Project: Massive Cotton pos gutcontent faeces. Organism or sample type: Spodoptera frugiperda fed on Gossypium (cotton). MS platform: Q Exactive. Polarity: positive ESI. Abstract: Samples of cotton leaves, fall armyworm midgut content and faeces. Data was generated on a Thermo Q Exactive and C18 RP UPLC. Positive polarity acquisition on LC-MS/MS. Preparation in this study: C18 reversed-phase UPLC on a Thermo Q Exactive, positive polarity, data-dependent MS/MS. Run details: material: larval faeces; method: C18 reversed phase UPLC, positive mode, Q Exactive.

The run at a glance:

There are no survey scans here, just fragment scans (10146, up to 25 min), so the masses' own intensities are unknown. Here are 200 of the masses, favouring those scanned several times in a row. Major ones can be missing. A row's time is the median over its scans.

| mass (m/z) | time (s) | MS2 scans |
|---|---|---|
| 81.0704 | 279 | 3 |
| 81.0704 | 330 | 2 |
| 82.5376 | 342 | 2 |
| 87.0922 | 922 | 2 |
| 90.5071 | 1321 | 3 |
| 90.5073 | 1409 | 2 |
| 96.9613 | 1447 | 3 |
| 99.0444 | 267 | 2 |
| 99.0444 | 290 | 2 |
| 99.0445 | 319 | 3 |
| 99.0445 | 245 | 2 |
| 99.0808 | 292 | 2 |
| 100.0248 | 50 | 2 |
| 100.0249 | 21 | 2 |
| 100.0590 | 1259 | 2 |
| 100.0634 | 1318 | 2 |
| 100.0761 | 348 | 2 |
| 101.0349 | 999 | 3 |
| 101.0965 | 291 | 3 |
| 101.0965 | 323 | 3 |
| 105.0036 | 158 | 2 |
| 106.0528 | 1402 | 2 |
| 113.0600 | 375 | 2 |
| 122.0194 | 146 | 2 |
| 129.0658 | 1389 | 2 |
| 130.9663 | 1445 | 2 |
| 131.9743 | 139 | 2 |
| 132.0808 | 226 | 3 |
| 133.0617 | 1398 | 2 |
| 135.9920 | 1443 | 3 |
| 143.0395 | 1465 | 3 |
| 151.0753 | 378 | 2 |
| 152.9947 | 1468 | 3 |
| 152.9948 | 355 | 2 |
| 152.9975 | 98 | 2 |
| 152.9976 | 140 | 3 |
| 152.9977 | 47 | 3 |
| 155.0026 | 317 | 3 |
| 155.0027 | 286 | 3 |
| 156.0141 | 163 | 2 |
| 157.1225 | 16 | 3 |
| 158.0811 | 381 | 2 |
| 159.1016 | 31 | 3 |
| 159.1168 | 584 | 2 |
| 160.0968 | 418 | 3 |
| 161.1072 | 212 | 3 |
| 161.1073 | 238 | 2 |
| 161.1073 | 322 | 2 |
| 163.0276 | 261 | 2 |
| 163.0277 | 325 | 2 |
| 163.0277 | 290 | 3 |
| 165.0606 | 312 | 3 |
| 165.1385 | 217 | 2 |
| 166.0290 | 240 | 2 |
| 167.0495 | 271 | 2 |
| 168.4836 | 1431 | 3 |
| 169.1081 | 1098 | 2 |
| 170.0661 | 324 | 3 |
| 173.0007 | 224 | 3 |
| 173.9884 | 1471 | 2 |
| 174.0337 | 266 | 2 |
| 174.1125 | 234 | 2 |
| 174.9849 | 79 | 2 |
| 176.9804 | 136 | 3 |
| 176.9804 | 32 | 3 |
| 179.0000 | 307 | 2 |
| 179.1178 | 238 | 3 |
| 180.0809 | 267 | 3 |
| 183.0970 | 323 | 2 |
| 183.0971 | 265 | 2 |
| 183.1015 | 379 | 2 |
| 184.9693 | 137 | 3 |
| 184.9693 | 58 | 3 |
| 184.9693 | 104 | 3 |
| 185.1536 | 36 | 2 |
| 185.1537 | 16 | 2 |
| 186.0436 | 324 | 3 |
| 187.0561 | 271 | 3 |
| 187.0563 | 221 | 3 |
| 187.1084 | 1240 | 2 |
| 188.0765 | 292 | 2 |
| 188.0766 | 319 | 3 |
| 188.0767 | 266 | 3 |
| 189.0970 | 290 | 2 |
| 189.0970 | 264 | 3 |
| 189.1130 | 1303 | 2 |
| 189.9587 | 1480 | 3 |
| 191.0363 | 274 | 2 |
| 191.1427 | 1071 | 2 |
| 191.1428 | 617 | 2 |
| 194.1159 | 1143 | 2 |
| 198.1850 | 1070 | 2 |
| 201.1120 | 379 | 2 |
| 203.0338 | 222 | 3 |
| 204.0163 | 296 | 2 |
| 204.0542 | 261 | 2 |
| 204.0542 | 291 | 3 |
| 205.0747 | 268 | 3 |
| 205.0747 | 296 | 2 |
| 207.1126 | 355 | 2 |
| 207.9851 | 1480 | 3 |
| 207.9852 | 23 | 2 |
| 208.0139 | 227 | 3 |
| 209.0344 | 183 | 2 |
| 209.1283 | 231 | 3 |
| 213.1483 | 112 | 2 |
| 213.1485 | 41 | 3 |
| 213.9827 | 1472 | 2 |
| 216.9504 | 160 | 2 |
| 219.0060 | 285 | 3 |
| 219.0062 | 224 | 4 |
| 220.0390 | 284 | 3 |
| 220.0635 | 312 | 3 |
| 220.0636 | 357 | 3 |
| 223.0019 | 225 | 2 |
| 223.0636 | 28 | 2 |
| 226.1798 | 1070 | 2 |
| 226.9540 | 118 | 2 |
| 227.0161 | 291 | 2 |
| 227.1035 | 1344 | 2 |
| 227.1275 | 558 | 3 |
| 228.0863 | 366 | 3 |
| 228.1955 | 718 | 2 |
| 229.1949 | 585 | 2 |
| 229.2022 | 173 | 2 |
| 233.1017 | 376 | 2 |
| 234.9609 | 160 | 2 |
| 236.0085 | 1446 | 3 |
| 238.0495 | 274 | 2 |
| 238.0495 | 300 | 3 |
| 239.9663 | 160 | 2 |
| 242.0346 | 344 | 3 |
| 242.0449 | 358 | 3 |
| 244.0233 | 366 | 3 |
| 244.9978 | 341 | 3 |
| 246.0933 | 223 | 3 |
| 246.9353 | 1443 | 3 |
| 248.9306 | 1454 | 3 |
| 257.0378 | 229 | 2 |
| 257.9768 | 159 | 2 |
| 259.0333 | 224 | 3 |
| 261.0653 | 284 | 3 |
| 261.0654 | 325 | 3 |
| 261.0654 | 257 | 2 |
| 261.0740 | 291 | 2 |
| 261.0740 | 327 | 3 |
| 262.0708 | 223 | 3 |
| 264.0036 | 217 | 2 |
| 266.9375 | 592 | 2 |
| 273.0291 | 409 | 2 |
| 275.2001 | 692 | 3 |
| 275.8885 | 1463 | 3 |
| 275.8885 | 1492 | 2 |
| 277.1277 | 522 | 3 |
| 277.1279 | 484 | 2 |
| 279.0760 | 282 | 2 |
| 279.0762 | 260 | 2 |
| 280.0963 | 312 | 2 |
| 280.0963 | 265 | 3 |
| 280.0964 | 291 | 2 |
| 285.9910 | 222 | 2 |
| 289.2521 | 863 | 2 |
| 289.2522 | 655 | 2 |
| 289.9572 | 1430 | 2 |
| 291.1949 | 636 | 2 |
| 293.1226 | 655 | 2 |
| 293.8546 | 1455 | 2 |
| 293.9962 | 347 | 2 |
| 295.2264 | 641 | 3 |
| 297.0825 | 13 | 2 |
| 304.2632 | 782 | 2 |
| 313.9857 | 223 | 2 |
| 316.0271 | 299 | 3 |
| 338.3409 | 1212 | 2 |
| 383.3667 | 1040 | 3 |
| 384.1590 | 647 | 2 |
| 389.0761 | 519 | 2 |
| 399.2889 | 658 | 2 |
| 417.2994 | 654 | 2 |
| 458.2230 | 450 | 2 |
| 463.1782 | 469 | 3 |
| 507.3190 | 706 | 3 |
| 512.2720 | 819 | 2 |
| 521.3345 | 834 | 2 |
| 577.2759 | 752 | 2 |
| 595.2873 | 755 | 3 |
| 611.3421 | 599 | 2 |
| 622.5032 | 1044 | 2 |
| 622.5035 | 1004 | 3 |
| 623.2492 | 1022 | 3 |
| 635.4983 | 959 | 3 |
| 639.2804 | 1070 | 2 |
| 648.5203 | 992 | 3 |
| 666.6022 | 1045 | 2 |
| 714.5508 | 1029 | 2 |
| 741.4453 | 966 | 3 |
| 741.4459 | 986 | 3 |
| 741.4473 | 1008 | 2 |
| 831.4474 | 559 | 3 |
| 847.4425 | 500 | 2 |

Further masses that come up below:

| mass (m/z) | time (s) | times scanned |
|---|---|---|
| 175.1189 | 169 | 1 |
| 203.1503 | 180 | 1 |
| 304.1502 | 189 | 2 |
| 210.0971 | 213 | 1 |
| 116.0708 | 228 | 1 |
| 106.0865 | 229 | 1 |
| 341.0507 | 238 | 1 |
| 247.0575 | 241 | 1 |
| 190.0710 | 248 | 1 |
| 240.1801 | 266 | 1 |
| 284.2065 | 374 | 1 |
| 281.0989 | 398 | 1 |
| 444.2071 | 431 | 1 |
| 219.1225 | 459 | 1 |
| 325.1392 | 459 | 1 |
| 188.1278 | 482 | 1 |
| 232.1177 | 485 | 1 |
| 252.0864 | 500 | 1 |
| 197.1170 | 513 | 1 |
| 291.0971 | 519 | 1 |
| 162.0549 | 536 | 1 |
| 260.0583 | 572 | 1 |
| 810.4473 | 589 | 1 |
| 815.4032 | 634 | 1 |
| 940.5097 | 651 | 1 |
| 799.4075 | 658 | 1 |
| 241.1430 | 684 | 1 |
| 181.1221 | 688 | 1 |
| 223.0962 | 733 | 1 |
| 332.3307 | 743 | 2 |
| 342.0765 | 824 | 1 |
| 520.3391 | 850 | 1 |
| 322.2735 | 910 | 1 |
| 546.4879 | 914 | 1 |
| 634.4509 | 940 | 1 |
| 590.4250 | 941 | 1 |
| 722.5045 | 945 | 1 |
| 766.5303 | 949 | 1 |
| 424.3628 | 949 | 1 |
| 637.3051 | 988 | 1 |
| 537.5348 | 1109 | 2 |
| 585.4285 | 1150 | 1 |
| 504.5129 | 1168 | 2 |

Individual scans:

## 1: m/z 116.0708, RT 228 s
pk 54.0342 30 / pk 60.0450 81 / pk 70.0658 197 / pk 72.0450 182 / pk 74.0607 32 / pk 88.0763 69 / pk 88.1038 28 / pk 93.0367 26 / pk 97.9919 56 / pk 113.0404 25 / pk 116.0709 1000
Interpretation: Tentatively Proline, O=C(O)C1CCCN1 (C5H9NO2, [M+H]+). (p = 0.69). Likely class: Carboxylic acids and derivatives.
Possible structures for C5H9NO2 [M+H]+ (probability): 0.69 Proline, O=C(O)C1CCCN1 | 0.31 not listed
Peaks: 116.0709 C5H10NO2+ precursor | 88.0763 C4H10NO+ (loss of CO) | 74.0607 C3H8NO+ (loss of C2H2O) | 72.0450 C3H6NO+ (loss of C2H4O) | 70.0658 C4H8N+ (loss of CH2O2) | 60.0450 C2H6NO+ (loss of C3H4O) | 54.0342 C3H4N+ (loss of C2H6O2)

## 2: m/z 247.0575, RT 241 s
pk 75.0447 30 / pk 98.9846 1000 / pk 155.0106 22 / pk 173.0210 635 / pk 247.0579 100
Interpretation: [M+H]+ of C6H15O8P, probably glycero-3-phospho-(1'-glycerol), O=P(O)(OCC(O)CO)OCC(O)CO. (p = 0.72).
Possible structures for C6H15O8P [M+H]+ (probability): 0.72 glycero-3-phospho-(1'-glycerol), O=P(O)(OCC(O)CO)OCC(O)CO | 0.04 O=P(O)(OCC(O)CO)OC(CO)CO | 0.24 not listed
Peaks: 247.0579 C6H16O8P+ precursor | 173.0210 C3H10O6P+ (loss of C3H6O2) | 98.9846 H4O4P+

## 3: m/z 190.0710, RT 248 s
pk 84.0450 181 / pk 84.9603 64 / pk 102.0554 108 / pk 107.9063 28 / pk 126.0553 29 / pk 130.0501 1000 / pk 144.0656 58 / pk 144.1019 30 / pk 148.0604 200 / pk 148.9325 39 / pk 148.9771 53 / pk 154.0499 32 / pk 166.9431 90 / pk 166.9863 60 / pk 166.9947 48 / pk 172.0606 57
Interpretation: [M+H]+ of C7H11NO5, probably N-acetyl-dl-glutamic acid, CC(=O)NC(CCC(=O)O)C(=O)O. (p = 0.88). Likely class: Carboxylic acids and derivatives.
Possible structures for C7H11NO5 [M+H]+ (probability): 0.88 N-acetyl-dl-glutamic acid, CC(=O)NC(CCC(=O)O)C(=O)O | 0.12 not listed
Peaks: 172.0606 C7H10NO4+ (loss of H2O) | 148.0604 C5H10NO4+ (loss of C2H2O) | 144.0656 C6H10NO3+ (loss of CH2O2) | 130.0501 C5H8NO3+ (loss of C2H4O2) | 102.0554 C4H8NO2+ (loss of C3H4O3) | 84.0450 C4H6NO+

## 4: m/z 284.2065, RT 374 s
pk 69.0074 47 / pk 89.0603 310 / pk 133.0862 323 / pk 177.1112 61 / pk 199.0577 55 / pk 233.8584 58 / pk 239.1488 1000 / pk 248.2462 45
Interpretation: Tentatively 3,6,9,12,15-Pentaoxaheptadecan-1-ol, CCOCCOCCOCCOCCOCCO (C12H26O6, [M+NH4]+). (p = 0.53). Likely class: Organooxygen compounds.
Possible structures for C12H26O6 [M+NH4]+ (probability): 0.53 3,6,9,12,15-Pentaoxaheptadecan-1-ol, CCOCCOCCOCCOCCOCCO | 0.47 not listed
Peaks: 239.1488 C10H23O6+ (loss of C2H7N) | 133.0862 C6H13O3+ | 89.0603 C4H9O2+

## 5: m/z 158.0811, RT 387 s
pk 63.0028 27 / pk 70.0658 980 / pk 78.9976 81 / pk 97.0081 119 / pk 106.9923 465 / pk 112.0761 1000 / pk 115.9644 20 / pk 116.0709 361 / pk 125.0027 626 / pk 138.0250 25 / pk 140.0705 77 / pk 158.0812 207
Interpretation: [M+H]+ of C7H11NO3, probably N-acetylproline, CC(=O)N1CCCC1C(=O)O. (p = 0.79). Likely class: Carboxylic acids and derivatives.
Possible structures for C7H11NO3 [M+H]+ (probability): 0.79 N-acetylproline, CC(=O)N1CCCC1C(=O)O | 0.03 2-acetamidopent-4-enoic acid, C=CCC(NC(C)=O)C(=O)O | 0.18 not listed
Peaks: 158.0812 C7H12NO3+ precursor | 140.0705 C7H10NO2+ (loss of H2O) | 116.0709 C5H10NO2+ (loss of C2H2O) | 112.0761 C6H10NO+ (loss of CH2O2) | 70.0658 C4H8N+ pyrrolinium (proline/pyrrolidine immonium)

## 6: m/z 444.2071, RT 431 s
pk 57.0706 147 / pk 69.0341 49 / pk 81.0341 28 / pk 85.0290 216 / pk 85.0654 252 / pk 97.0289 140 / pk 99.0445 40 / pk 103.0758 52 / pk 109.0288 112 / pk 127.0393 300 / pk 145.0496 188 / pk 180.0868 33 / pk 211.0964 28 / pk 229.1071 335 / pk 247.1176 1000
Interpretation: [M+NH4]+ of C17H30O12; a weak lead is CCC(C)C(=O)OC1C(O)C(CO)OC(OC2OC(CO)C(O)C(O)C2O)C1O or something close to it. (p = 0.59).
Peaks: 247.1176 C11H19O6+ | 229.1071 C11H17O5+ | 145.0496 C6H9O4+ | 127.0393 C6H7O3+ | 109.0288 C6H5O2+ | 103.0758 C5H11O2+ | 99.0445 C5H7O2+ | 97.0289 C5H5O2+ | 85.0654 C5H9O+ | 85.0290 C4H5O2+ | 69.0341 C4H5O+ | 57.0706 C4H9+

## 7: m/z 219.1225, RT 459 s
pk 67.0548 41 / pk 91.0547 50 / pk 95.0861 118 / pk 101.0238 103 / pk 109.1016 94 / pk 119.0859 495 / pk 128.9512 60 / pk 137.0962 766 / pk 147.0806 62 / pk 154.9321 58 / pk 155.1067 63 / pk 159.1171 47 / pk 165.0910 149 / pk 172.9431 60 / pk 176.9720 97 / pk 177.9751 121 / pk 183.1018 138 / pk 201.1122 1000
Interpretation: [M+H]+ of C10H18O5; a weak lead is 4-hydroxydecanedioic acid, O=C(O)CCCCCC(O)CCC(=O)O or something close to it. (p = 0.67). Likely class: Hydroxy acids and derivatives.
Peaks: 201.1122 C10H17O4+ (loss of H2O) | 183.1018 C10H15O3+ (loss of 2 H2O) | 165.0910 C10H13O2+ (loss of 3 H2O) | 155.1067 C9H15O2+ (loss of CH2O2 + H2O) | 147.0806 C10H11O+ | 137.0962 C9H13O+ | 119.0859 C9H11+ | 109.1016 C8H13+ | 101.0238 C4H5O3+ | 95.0861 C7H11+ | 91.0547 C7H7+ | 67.0548 C5H7+

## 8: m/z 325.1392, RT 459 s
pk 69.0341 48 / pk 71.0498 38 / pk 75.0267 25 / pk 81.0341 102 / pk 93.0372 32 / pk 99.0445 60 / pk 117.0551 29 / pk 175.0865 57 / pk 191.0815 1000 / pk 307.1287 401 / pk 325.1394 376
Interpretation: [M+H]+ of C15H20N2O6, probably Quinoxalinedione + 2Methyl +, Cc1cc2[nH]c(=O)c(=O)n(CC(O)C(O)C(O)CO)c2cc1C. (p = 0.84). Likely class: Diazanaphthalenes.
Possible structures for C15H20N2O6 [M+H]+ (probability): 0.84 Quinoxalinedione + 2Methyl +, Cc1cc2[nH]c(=O)c(=O)n(CC(O)C(O)C(O)CO)c2cc1C | 0.16 not listed
Peaks: 325.1394 C15H21N2O6+ precursor | 307.1287 C15H19N2O5+ (loss of H2O) | 191.0815 C10H11N2O2+ | 175.0865 C10H11N2O+ | 99.0445 C5H7O2+ | 81.0341 C5H5O+ | 69.0341 C4H5O+

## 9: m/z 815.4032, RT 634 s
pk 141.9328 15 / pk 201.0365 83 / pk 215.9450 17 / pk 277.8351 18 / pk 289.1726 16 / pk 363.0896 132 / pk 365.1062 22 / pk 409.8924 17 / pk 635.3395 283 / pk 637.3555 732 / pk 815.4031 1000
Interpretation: [M+Na]+ of C38H64O17; a weak lead is Lyciumoside II, C=CC(C)(CCC=C(C)CCC=C(C)CCC=C(C)COC1OC(CO)C(O)C(O)C1OC1OC(CO)C(O)C(O)C1O)OC1OC(CO)C(O)C(O)C1O or something close to it. Another ion of the same compound would help confirm this. (p = 0.56).
Peaks: 815.4031 C38H64NaO17+ precursor | 637.3555 C32H54NaO11+ | 635.3395 C32H52NaO11+ | 363.0896 C12H20NaO11+ | 201.0365 C6H10NaO6+

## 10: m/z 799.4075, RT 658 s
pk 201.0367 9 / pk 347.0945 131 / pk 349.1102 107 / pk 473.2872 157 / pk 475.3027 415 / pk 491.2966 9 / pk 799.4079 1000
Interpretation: [M+Na]+ of C38H64O16; probably Hexsose + Hexsose-deoxyHexose + C20H32, C=CC(C)(CCC=C(C)CCC=C(C)CCC=C(C)COC1OC(CO)C(O)C(O)C1O)OC1OC(CO)C(OC2OC(C)C(O)C(O)C2O)C(O)C1O or a near isomer. (p = 0.75). Likely class: Prenol lipids.
Possible structures for C38H64O16 [M+Na]+ (probability): 0.07 Hexsose + Hexsose-deoxyHexose + C20H32, C=CC(C)(CCC=C(C)CCC=C(C)CCC=C(C)COC1OC(CO)C(O)C(O)C1O)OC1OC(CO)C(OC2OC(C)C(O)C(O)C2O)C(O)C1O | 0.07 C=CC(C)(CCC=C(C)CCC=C(C)CCC=C(C)COC1OC(COC2OC(C)C(O)C(O)C2O)C(O)C(O)C1O)OC1OC(CO)C(O)C(O)C1O | 0.86 not listed
Peaks: 799.4079 C38H64NaO16+ precursor | 475.3027 C26H44NaO6+ | 473.2872 C26H42NaO6+ | 349.1102 C12H22NaO10+ | 347.0945 C12H20NaO10+

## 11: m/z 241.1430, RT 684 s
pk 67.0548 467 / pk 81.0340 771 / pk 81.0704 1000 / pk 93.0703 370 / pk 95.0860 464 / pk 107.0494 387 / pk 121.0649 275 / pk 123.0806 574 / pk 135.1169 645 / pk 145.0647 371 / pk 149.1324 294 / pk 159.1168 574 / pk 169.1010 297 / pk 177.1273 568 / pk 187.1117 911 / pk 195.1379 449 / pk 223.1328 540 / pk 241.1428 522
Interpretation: A weak lead: FA 13:3;O2, C13H20O4, [M+H]+. (p = 0.66).
Peaks: 241.1428 C13H21O4+ precursor | 223.1328 C13H19O3+ (loss of H2O) | 195.1379 C12H19O2+ (loss of CH2O2) | 187.1117 C13H15O+ (loss of 3 H2O) | 177.1273 C12H17O+ (loss of CH2O2 + H2O) | 169.1010 C13H13+ | 159.1168 C12H15+ | 149.1324 C11H17+ (loss of C2H4O4) | 145.0647 C10H9O+ | 135.1169 C10H15+ | 123.0806 C8H11O+ | 121.0649 C8H9O+ | 107.0494 C7H7O+ | 95.0860 C7H11+ | 93.0703 C7H9+ | 81.0704 C6H9+ | 81.0340 C5H5O+ | 67.0548 C5H7+

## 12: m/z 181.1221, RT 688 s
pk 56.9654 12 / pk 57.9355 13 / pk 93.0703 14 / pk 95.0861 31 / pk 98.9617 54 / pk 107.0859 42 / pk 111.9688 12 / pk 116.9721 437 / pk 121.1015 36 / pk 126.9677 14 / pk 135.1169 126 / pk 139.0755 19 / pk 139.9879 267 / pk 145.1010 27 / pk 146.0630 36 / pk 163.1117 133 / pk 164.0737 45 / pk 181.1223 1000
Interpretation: Tentatively Dihydroactinidiolide, CC1(C)CCCC2(C)OC(=O)C=C12 (C11H16O2, [M+H]+).

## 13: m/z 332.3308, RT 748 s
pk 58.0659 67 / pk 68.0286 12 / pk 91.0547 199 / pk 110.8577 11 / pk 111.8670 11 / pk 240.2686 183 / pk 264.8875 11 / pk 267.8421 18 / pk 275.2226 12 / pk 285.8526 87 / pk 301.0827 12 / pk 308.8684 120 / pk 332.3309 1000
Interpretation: Benzyl-dimethyl-tetradecylammonium, CCCCCCCCCCCCCC[N+](C)(C)Cc1ccccc1 or a close isomer (C23H42N, [M]+). (p = 0.98). Likely class: Benzene and substituted derivatives.
Peaks: 332.3309 C23H42N+ precursor | 240.2686 C16H34N+ (loss of C7H8) | 91.0547 C7H7+ | 58.0659 C3H8N+

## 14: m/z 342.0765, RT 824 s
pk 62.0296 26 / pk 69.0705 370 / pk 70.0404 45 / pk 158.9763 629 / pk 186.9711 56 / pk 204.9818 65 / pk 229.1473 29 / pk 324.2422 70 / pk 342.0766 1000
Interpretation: Level 2: Propiconazole | C15H17Cl2N3O2 | [M+H]+ | CCCC1COC(Cn2cncn2)(c2ccc(Cl)cc2Cl)O1. Class: Benzene and substituted derivatives.
Peaks: 342.0766 C15H18Cl2N3O2+ precursor | 204.9818 C8H7Cl2O2+ | 186.9711 C8H5Cl2O+ | 158.9763 C7H5Cl2+ | 69.0705 C5H9+

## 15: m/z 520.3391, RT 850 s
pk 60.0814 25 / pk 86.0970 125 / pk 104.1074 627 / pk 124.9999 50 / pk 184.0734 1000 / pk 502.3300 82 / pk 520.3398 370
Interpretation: Lipid: LPC 18:2 (C26H50NO7P, [M+H]+). The chain is known only by its carbons and double bonds.
Peaks: 520.3398 C26H51NO7P+ precursor | 502.3300 C26H49NO6P+ (loss of H2O) | 184.0734 C5H15NO4P+ | 124.9999 C2H6O4P+ | 104.1074 C5H14NO+ | 86.0970 C5H12N+

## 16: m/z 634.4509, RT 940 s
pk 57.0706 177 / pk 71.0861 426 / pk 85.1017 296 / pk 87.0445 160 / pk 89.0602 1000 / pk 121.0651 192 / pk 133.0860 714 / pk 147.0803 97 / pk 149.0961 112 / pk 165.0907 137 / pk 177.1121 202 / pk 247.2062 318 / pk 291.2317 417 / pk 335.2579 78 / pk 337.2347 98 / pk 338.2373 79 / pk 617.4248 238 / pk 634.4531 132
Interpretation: Level 3: C33H60O10 | [M+NH4]+ | Nonoxynol-9 or isomer | CCCCCCCCCc1ccc(OCCOCCOCCOCCOCCOCCOCCOCCOCCO)cc1. (Phenol ethers).
Peaks: 634.4531 C33H64NO10+ precursor | 335.2579 C21H35O3+ | 291.2317 C19H31O2+ | 247.2062 C17H27O+ | 177.1121 C8H17O4+ | 165.0907 C10H13O2+ | 149.0961 C10H13O+ | 147.0803 C10H11O+ | 133.0860 C6H13O3+ | 121.0651 C8H9O+ | 89.0602 C4H9O2+ | 87.0445 C4H7O2+ | 85.1017 C6H13+ | 71.0861 C5H11+ | 57.0706 C4H9+

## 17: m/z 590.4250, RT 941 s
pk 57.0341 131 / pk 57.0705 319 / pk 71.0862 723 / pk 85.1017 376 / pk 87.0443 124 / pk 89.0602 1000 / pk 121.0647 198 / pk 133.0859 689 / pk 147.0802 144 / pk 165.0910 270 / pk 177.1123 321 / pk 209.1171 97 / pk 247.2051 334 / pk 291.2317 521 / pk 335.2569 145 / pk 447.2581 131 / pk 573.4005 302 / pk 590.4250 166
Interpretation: [M+NH4]+ of C31H56O9; a weak lead is CCCCCCCCCc1ccc(OCCOCCOCCOCCOCCOCCOCCOCCO)cc1 or something close to it. (p = 0.53). Likely class: Phenol ethers.
Possible structures for C31H56O9 [M+NH4]+ (probability): 0.42 CCCCCCCCCc1ccc(OCCOCCOCCOCCOCCOCCOCCOCCO)cc1 | 0.07 CCCCCCC(C)(C)c1ccc(OCCOCCOCCOCCOCCOCCOCCOCCO)cc1 | 0.03 CCC(C)CCC(CC)c1ccc(OCCOCCOCCOCCOCCOCCOCCOCCO)cc1 | 0.48 not listed
Peaks: 590.4250 C31H60NO9+ precursor | 573.4005 C31H57O9+ (loss of NH3) | 291.2317 C19H31O2+ | 209.1171 C12H17O3+ | 165.0910 C10H13O2+ | 147.0802 C10H11O+ | 121.0647 C8H9O+ | 87.0443 C4H7O2+ | 85.1017 C6H13+ | 71.0862 C5H11+ | 57.0705 C4H9+ | 57.0341 C3H5O+

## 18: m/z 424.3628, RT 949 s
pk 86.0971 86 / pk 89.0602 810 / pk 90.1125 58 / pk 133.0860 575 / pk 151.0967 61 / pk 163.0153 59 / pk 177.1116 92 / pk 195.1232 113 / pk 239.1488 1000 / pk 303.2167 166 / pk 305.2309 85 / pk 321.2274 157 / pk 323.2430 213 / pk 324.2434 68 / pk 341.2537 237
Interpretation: [M+NH4]+ of C22H46O6; a weak lead is Laureth-5, CCCCCCCCCCCCOCCOCCOCCOCCOCCO or something close to it. (p = 0.67). Likely class: Organooxygen compounds.
Peaks: 323.2430 C16H35O6+ | 239.1488 C10H23O6+ | 195.1232 C8H19O5+ | 151.0967 C6H15O4+

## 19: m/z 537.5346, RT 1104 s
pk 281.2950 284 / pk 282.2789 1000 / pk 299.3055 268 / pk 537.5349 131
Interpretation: [M+H]+ of C34H68N2O2; probably N-[2-(hexadecanoylamino)ethyl]hexadecanamide, CCCCCCCCCCCCCCCC(=O)NCCNC(=O)CCCCCCCCCCCCCCC or a near isomer. (p = 0.73). Likely class: Fatty Acyls.
Peaks: 537.5349 C34H69N2O2+ precursor | 299.3055 C18H39N2O+ | 282.2789 C18H36NO+ | 281.2950 C18H37N2+

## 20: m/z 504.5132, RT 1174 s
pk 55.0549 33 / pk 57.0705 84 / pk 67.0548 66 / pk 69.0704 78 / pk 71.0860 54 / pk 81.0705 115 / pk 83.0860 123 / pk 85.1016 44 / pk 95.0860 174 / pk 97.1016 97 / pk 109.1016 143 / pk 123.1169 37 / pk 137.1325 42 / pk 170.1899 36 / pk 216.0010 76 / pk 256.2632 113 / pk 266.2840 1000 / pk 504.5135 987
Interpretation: [M+H]+ of C34H65NO; a weak lead is N-[(9Z,12Z)-octadeca-9,12-dienyl]hexadecanamide, CCCCCC=CCC=CCCCCCCCCNC(=O)CCCCCCCCCCCCCCC or something close to it. (p = 0.54).
Peaks: 504.5135 C34H66NO+ precursor | 266.2840 C18H36N+ | 256.2632 C16H34NO+ | 137.1325 C10H17+ | 109.1016 C8H13+ | 97.1016 C7H13+ | 95.0860 C7H11+ | 85.1016 C6H13+ | 83.0860 C6H11+ | 81.0705 C6H9+ | 71.0860 C5H11+ | 69.0704 C5H9+ | 67.0548 C5H7+ | 57.0705 C4H9+

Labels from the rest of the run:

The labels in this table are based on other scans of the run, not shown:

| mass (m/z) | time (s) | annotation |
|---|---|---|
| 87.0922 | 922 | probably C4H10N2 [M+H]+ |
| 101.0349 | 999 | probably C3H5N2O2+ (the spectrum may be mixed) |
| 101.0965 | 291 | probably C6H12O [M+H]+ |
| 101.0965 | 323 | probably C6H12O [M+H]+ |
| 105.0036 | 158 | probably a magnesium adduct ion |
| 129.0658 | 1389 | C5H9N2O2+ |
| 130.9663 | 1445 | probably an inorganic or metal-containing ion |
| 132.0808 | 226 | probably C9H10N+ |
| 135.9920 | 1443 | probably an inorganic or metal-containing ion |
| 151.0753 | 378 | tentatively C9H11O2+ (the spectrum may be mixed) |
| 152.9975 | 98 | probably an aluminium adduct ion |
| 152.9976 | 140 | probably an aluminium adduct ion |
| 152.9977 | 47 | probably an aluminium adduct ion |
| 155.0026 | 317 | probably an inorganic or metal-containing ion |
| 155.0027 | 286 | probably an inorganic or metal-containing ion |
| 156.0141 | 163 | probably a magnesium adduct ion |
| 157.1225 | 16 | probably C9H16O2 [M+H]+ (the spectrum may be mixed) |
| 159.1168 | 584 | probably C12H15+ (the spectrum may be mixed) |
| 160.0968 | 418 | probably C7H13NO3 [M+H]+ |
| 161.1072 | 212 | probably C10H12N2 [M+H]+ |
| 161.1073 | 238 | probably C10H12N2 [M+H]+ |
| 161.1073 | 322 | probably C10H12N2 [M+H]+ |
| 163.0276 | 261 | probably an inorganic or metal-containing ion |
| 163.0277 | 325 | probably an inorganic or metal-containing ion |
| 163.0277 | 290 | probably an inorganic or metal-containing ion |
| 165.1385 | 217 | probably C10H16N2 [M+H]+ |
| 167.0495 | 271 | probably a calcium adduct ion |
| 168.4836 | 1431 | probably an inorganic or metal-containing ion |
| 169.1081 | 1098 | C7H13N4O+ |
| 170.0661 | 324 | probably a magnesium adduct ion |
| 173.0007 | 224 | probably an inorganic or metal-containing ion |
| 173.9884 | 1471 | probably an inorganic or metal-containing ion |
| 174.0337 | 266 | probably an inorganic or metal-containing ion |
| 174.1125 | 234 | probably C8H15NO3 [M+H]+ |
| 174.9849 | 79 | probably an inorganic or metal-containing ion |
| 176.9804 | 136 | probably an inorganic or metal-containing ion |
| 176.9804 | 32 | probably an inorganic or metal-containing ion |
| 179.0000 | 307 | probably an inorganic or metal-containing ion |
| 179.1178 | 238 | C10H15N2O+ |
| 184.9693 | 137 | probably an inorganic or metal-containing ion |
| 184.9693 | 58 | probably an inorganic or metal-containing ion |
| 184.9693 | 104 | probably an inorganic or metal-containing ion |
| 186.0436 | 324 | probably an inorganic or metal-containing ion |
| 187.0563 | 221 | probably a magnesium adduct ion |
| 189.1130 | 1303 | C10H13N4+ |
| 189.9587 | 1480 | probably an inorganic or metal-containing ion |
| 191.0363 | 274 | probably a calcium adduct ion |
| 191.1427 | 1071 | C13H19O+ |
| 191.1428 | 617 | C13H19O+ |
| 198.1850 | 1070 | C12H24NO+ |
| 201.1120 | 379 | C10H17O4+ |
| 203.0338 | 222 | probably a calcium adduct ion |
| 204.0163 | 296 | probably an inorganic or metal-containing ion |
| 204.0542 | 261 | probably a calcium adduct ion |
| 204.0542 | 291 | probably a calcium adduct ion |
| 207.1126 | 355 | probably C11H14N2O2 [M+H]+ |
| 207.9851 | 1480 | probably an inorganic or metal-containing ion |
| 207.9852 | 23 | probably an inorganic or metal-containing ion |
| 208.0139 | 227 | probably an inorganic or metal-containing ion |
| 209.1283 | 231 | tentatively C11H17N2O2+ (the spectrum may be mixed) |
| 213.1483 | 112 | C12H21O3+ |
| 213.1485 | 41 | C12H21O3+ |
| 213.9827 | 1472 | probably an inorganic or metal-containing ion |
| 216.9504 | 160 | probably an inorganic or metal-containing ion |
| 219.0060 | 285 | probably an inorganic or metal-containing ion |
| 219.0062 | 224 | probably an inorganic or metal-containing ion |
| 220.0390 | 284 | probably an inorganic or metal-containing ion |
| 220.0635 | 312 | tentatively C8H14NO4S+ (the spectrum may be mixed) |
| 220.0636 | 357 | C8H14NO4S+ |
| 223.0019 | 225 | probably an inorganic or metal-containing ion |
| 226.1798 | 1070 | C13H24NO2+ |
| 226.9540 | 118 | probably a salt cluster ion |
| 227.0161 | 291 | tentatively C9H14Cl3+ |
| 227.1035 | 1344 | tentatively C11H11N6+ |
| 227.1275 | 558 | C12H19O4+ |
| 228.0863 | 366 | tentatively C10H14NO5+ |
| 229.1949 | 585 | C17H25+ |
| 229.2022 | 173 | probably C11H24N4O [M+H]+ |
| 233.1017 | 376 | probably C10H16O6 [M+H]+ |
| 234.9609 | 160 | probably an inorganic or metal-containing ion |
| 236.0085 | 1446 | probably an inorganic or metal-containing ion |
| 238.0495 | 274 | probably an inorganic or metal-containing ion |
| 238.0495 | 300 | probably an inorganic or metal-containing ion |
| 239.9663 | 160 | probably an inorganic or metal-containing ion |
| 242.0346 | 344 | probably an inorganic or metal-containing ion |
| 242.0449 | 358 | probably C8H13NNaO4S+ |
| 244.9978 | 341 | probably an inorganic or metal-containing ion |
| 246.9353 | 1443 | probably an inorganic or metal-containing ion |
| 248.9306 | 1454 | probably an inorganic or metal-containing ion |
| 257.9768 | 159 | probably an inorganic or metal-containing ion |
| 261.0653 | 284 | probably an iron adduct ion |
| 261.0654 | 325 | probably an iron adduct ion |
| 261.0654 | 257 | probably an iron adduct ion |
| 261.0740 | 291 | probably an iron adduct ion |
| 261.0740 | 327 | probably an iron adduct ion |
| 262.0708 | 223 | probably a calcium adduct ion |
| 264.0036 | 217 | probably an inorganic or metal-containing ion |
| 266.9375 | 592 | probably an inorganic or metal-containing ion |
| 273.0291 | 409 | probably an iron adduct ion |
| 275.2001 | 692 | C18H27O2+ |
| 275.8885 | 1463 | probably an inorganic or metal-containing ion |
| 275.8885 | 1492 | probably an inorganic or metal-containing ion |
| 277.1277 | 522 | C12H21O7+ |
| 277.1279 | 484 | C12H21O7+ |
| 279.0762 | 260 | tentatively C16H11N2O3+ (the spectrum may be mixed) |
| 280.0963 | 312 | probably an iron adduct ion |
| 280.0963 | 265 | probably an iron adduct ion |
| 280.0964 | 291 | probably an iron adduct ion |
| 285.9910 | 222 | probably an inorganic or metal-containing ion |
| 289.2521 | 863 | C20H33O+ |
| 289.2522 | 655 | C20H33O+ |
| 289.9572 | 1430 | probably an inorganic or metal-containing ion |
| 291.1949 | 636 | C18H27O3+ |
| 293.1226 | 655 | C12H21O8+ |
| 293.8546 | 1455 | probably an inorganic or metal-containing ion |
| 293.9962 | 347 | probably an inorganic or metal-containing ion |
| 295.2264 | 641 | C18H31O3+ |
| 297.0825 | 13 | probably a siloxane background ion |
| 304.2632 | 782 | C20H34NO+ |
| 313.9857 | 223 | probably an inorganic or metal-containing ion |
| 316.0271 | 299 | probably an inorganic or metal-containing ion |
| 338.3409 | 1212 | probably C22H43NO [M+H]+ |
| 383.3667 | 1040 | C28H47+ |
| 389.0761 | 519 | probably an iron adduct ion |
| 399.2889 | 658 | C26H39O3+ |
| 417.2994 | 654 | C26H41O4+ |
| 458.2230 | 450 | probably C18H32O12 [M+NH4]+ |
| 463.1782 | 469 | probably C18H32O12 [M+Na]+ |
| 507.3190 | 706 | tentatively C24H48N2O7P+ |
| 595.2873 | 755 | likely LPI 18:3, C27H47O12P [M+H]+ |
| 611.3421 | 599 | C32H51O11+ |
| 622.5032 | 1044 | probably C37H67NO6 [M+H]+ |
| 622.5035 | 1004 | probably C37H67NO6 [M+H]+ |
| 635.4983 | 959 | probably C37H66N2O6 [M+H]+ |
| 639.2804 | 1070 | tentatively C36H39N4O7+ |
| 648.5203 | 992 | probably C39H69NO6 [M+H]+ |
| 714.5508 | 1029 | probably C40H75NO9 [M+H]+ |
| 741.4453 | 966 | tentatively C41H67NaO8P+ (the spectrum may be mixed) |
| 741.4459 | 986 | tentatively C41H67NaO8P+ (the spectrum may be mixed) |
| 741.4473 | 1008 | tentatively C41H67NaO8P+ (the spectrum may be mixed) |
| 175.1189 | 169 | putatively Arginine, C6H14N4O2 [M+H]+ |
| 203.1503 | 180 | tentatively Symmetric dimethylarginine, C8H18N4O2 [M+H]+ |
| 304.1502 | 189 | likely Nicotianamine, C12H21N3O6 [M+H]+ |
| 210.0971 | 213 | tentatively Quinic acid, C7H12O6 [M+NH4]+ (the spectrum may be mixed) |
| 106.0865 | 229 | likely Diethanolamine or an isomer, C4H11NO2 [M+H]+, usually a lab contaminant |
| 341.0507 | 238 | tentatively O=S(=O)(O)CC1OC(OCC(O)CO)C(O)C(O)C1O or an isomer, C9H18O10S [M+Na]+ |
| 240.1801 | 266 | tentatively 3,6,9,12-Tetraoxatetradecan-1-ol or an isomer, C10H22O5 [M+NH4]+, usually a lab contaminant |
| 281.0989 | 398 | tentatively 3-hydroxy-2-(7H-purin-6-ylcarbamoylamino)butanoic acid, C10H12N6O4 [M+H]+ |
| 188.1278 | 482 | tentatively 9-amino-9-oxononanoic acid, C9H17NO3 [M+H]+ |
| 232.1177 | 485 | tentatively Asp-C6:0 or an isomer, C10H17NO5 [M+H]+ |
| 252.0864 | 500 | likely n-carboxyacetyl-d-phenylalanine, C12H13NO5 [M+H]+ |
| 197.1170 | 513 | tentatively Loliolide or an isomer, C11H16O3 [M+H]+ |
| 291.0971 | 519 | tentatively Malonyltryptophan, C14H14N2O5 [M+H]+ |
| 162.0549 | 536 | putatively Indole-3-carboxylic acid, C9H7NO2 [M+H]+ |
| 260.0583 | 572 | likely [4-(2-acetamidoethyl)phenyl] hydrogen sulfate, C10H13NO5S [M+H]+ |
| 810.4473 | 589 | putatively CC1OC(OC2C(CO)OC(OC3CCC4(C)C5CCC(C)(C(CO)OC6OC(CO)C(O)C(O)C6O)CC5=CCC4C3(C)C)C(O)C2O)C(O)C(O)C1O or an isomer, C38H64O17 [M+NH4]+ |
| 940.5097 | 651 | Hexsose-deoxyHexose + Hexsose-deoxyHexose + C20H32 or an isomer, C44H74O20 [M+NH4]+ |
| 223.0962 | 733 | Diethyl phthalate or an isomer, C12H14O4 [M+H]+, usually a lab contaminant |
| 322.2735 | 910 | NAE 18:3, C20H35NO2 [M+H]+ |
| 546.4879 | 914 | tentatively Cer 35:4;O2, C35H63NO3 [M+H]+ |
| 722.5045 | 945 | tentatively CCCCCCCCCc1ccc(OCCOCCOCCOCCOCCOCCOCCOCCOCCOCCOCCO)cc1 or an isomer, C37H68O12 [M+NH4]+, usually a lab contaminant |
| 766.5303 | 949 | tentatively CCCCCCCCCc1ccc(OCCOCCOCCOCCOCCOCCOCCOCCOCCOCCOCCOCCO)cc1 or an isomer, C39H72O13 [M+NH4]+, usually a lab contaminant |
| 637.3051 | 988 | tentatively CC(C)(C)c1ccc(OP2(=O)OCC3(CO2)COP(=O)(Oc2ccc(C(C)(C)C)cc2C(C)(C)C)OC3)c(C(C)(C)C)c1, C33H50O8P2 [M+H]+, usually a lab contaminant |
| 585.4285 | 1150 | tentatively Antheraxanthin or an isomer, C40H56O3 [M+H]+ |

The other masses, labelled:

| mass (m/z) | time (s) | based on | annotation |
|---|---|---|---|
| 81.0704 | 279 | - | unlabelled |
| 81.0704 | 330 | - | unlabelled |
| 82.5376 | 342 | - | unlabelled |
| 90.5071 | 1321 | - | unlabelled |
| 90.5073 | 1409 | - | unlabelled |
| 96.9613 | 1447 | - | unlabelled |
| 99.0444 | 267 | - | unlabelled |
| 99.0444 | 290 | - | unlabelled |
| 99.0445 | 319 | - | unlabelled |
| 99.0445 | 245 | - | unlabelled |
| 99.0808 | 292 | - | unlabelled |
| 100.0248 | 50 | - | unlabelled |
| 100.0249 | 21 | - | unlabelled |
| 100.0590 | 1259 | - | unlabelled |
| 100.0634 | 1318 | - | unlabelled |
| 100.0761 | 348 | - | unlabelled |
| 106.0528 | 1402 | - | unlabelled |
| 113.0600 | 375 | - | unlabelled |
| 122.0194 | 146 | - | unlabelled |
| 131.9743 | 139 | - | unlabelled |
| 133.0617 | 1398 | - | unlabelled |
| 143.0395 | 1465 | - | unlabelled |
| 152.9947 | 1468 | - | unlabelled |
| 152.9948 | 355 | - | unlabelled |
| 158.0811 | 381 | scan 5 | likely N-acetylproline, C7H11NO3 [M+H]+ |
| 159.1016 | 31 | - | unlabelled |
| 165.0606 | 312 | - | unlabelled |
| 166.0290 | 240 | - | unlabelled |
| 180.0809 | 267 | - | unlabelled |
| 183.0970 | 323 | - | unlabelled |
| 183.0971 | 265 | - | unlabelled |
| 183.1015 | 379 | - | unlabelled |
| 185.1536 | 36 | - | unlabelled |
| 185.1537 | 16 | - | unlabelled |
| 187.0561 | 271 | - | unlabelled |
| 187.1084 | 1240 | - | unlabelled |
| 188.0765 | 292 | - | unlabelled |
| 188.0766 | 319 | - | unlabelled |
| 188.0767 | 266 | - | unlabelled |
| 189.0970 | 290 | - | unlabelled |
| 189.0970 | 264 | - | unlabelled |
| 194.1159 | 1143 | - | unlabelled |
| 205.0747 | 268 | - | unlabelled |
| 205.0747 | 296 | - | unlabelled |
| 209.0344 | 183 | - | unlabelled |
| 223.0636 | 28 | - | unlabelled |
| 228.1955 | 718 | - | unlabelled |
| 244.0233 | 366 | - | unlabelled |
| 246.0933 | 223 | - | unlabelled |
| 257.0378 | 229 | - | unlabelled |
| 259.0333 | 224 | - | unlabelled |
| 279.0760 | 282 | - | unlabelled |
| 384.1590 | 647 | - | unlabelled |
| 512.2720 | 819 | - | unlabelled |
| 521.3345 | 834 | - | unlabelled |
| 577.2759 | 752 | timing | probably [M+H-H2O]+ of the molecule that gives 595.2873 (likely LPI 18:3) |
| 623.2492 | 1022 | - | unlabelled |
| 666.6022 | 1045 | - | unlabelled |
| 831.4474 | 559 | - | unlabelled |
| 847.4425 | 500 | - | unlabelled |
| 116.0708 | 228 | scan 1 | tentatively Proline, C5H9NO2 [M+H]+ |
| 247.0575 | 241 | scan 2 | likely glycero-3-phospho-(1'-glycerol), C6H15O8P [M+H]+ |
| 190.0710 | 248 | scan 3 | likely N-acetyl-dl-glutamic acid, C7H11NO5 [M+H]+ |
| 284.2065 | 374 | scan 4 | tentatively 3,6,9,12,15-Pentaoxaheptadecan-1-ol, C12H26O6 [M+NH4]+, usually a lab contaminant |
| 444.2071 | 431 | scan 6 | tentatively CCC(C)C(=O)OC1C(O)C(CO)OC(OC2OC(CO)C(O)C(O)C2O)C1O or an isomer, C17H30O12 [M+NH4]+ |
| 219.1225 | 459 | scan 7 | tentatively 4-hydroxydecanedioic acid or an isomer, C10H18O5 [M+H]+ |
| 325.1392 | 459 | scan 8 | likely Quinoxalinedione + 2Methyl +, C15H20N2O6 [M+H]+ |
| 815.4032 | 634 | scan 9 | tentatively Lyciumoside II or an isomer, C38H64O17 [M+Na]+ |
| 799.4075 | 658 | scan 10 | likely Hexsose + Hexsose-deoxyHexose + C20H32 or an isomer, C38H64O16 [M+Na]+ |
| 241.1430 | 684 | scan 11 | tentatively FA 13:3;O2, C13H20O4 [M+H]+ |
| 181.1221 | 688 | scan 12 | tentatively Dihydroactinidiolide, C11H16O2 [M+H]+ |
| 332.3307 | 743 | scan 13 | Benzyl-dimethyl-tetradecylammonium or an isomer, C23H42N [M]+, usually a lab contaminant |
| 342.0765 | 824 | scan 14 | putatively Propiconazole, C15H17Cl2N3O2 [M+H]+ |
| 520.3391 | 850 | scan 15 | LPC 18:2, C26H50NO7P [M+H]+ |
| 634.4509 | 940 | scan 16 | tentatively Nonoxynol-9 or an isomer, C33H60O10 [M+NH4]+, usually a lab contaminant |
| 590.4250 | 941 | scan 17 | tentatively CCCCCCCCCc1ccc(OCCOCCOCCOCCOCCOCCOCCOCCO)cc1 or an isomer, C31H56O9 [M+NH4]+, usually a lab contaminant |
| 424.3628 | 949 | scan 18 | tentatively Laureth-5 or an isomer, C22H46O6 [M+NH4]+, usually a lab contaminant |
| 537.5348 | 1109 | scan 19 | likely N-[2-(hexadecanoylamino)ethyl]hexadecanamide or an isomer, C34H68N2O2 [M+H]+, usually a lab contaminant |
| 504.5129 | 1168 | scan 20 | tentatively N-[(9Z,12Z)-octadeca-9,12-dienyl]hexadecanamide or an isomer, C34H65NO [M+H]+ |

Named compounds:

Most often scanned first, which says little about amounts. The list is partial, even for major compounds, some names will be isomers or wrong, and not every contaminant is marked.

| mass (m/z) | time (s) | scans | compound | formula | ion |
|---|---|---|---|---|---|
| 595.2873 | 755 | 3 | likely LPI 18:3 | C27H47O12P | [M+H]+ |
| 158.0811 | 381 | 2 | likely N-acetylproline | C7H11NO3 | [M+H]+ |
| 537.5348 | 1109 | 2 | likely N-[2-(hexadecanoylamino)ethyl]hexadecanamide or an isomer, usually a lab contaminant | C34H68N2O2 | [M+H]+ |
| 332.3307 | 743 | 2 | Benzyl-dimethyl-tetradecylammonium or an isomer, usually a lab contaminant | C23H42N | [M]+ |
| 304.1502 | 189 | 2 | likely Nicotianamine | C12H21N3O6 | [M+H]+ |
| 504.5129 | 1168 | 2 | tentatively N-[(9Z,12Z)-octadeca-9,12-dienyl]hexadecanamide or an isomer | C34H65NO | [M+H]+ |
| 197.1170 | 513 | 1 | tentatively Loliolide or an isomer | C11H16O3 | [M+H]+ |
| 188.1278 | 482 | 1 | tentatively 9-amino-9-oxononanoic acid | C9H17NO3 | [M+H]+ |
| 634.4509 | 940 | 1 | tentatively Nonoxynol-9 or an isomer, usually a lab contaminant | C33H60O10 | [M+NH4]+ |
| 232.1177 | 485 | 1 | tentatively Asp-C6:0 or an isomer | C10H17NO5 | [M+H]+ |
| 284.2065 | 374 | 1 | tentatively 3,6,9,12,15-Pentaoxaheptadecan-1-ol, usually a lab contaminant | C12H26O6 | [M+NH4]+ |
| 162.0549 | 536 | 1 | putatively Indole-3-carboxylic acid | C9H7NO2 | [M+H]+ |
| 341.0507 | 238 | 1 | tentatively O=S(=O)(O)CC1OC(OCC(O)CO)C(O)C(O)C1O or an isomer | C9H18O10S | [M+Na]+ |
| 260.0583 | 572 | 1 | likely [4-(2-acetamidoethyl)phenyl] hydrogen sulfate | C10H13NO5S | [M+H]+ |
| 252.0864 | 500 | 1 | likely n-carboxyacetyl-d-phenylalanine | C12H13NO5 | [M+H]+ |
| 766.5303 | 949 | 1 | tentatively CCCCCCCCCc1ccc(OCCOCCOCCOCCOCCOCCOCCOCCOCCOCCOCCOCCO)cc1 or an isomer, usually a lab contaminant | C39H72O13 | [M+NH4]+ |
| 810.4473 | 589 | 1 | putatively CC1OC(OC2C(CO)OC(OC3CCC4(C)C5CCC(C)(C(CO)OC6OC(CO)C(O)C(O)C6O)CC5=CCC4C3(C)C)C(O)C2O)C(O)C(O)C1O or an isomer | C38H64O17 | [M+NH4]+ |
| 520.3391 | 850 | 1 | LPC 18:2 | C26H50NO7P | [M+H]+ |
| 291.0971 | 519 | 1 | tentatively Malonyltryptophan | C14H14N2O5 | [M+H]+ |
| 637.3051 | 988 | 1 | tentatively CC(C)(C)c1ccc(OP2(=O)OCC3(CO2)COP(=O)(Oc2ccc(C(C)(C)C)cc2C(C)(C)C)OC3)c(C(C)(C)C)c1, usually a lab contaminant | C33H50O8P2 | [M+H]+ |
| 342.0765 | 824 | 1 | putatively Propiconazole | C15H17Cl2N3O2 | [M+H]+ |
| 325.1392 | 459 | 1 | likely Quinoxalinedione + 2Methyl + | C15H20N2O6 | [M+H]+ |
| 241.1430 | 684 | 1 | tentatively FA 13:3;O2 | C13H20O4 | [M+H]+ |
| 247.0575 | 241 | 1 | likely glycero-3-phospho-(1'-glycerol) | C6H15O8P | [M+H]+ |
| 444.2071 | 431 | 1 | tentatively CCC(C)C(=O)OC1C(O)C(CO)OC(OC2OC(CO)C(O)C(O)C2O)C1O or an isomer | C17H30O12 | [M+NH4]+ |
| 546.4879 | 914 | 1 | tentatively Cer 35:4;O2 | C35H63NO3 | [M+H]+ |
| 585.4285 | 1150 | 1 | tentatively Antheraxanthin or an isomer | C40H56O3 | [M+H]+ |
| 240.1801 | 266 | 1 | tentatively 3,6,9,12-Tetraoxatetradecan-1-ol or an isomer, usually a lab contaminant | C10H22O5 | [M+NH4]+ |
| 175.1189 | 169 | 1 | putatively Arginine | C6H14N4O2 | [M+H]+ |
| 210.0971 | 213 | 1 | tentatively Quinic acid (the spectrum may be mixed) | C7H12O6 | [M+NH4]+ |
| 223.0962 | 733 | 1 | Diethyl phthalate or an isomer, usually a lab contaminant | C12H14O4 | [M+H]+ |
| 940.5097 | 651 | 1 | Hexsose-deoxyHexose + Hexsose-deoxyHexose + C20H32 or an isomer | C44H74O20 | [M+NH4]+ |
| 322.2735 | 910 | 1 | NAE 18:3 | C20H35NO2 | [M+H]+ |
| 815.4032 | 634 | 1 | tentatively Lyciumoside II or an isomer | C38H64O17 | [M+Na]+ |
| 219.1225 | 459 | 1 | tentatively 4-hydroxydecanedioic acid or an isomer | C10H18O5 | [M+H]+ |
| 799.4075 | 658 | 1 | likely Hexsose + Hexsose-deoxyHexose + C20H32 or an isomer | C38H64O16 | [M+Na]+ |
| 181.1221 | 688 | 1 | tentatively Dihydroactinidiolide | C11H16O2 | [M+H]+ |
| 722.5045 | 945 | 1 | tentatively CCCCCCCCCc1ccc(OCCOCCOCCOCCOCCOCCOCCOCCOCCOCCOCCO)cc1 or an isomer, usually a lab contaminant | C37H68O12 | [M+NH4]+ |
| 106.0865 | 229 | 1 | likely Diethanolamine or an isomer, usually a lab contaminant | C4H11NO2 | [M+H]+ |
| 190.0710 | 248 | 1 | likely N-acetyl-dl-glutamic acid | C7H11NO5 | [M+H]+ |
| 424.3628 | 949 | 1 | tentatively Laureth-5 or an isomer, usually a lab contaminant | C22H46O6 | [M+NH4]+ |
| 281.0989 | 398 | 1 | tentatively 3-hydroxy-2-(7H-purin-6-ylcarbamoylamino)butanoic acid | C10H12N6O4 | [M+H]+ |
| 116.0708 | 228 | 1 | tentatively Proline | C5H9NO2 | [M+H]+ |
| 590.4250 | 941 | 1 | tentatively CCCCCCCCCc1ccc(OCCOCCOCCOCCOCCOCCOCCOCCO)cc1 or an isomer, usually a lab contaminant | C31H56O9 | [M+NH4]+ |
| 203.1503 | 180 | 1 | tentatively Symmetric dimethylarginine | C8H18N4O2 | [M+H]+ |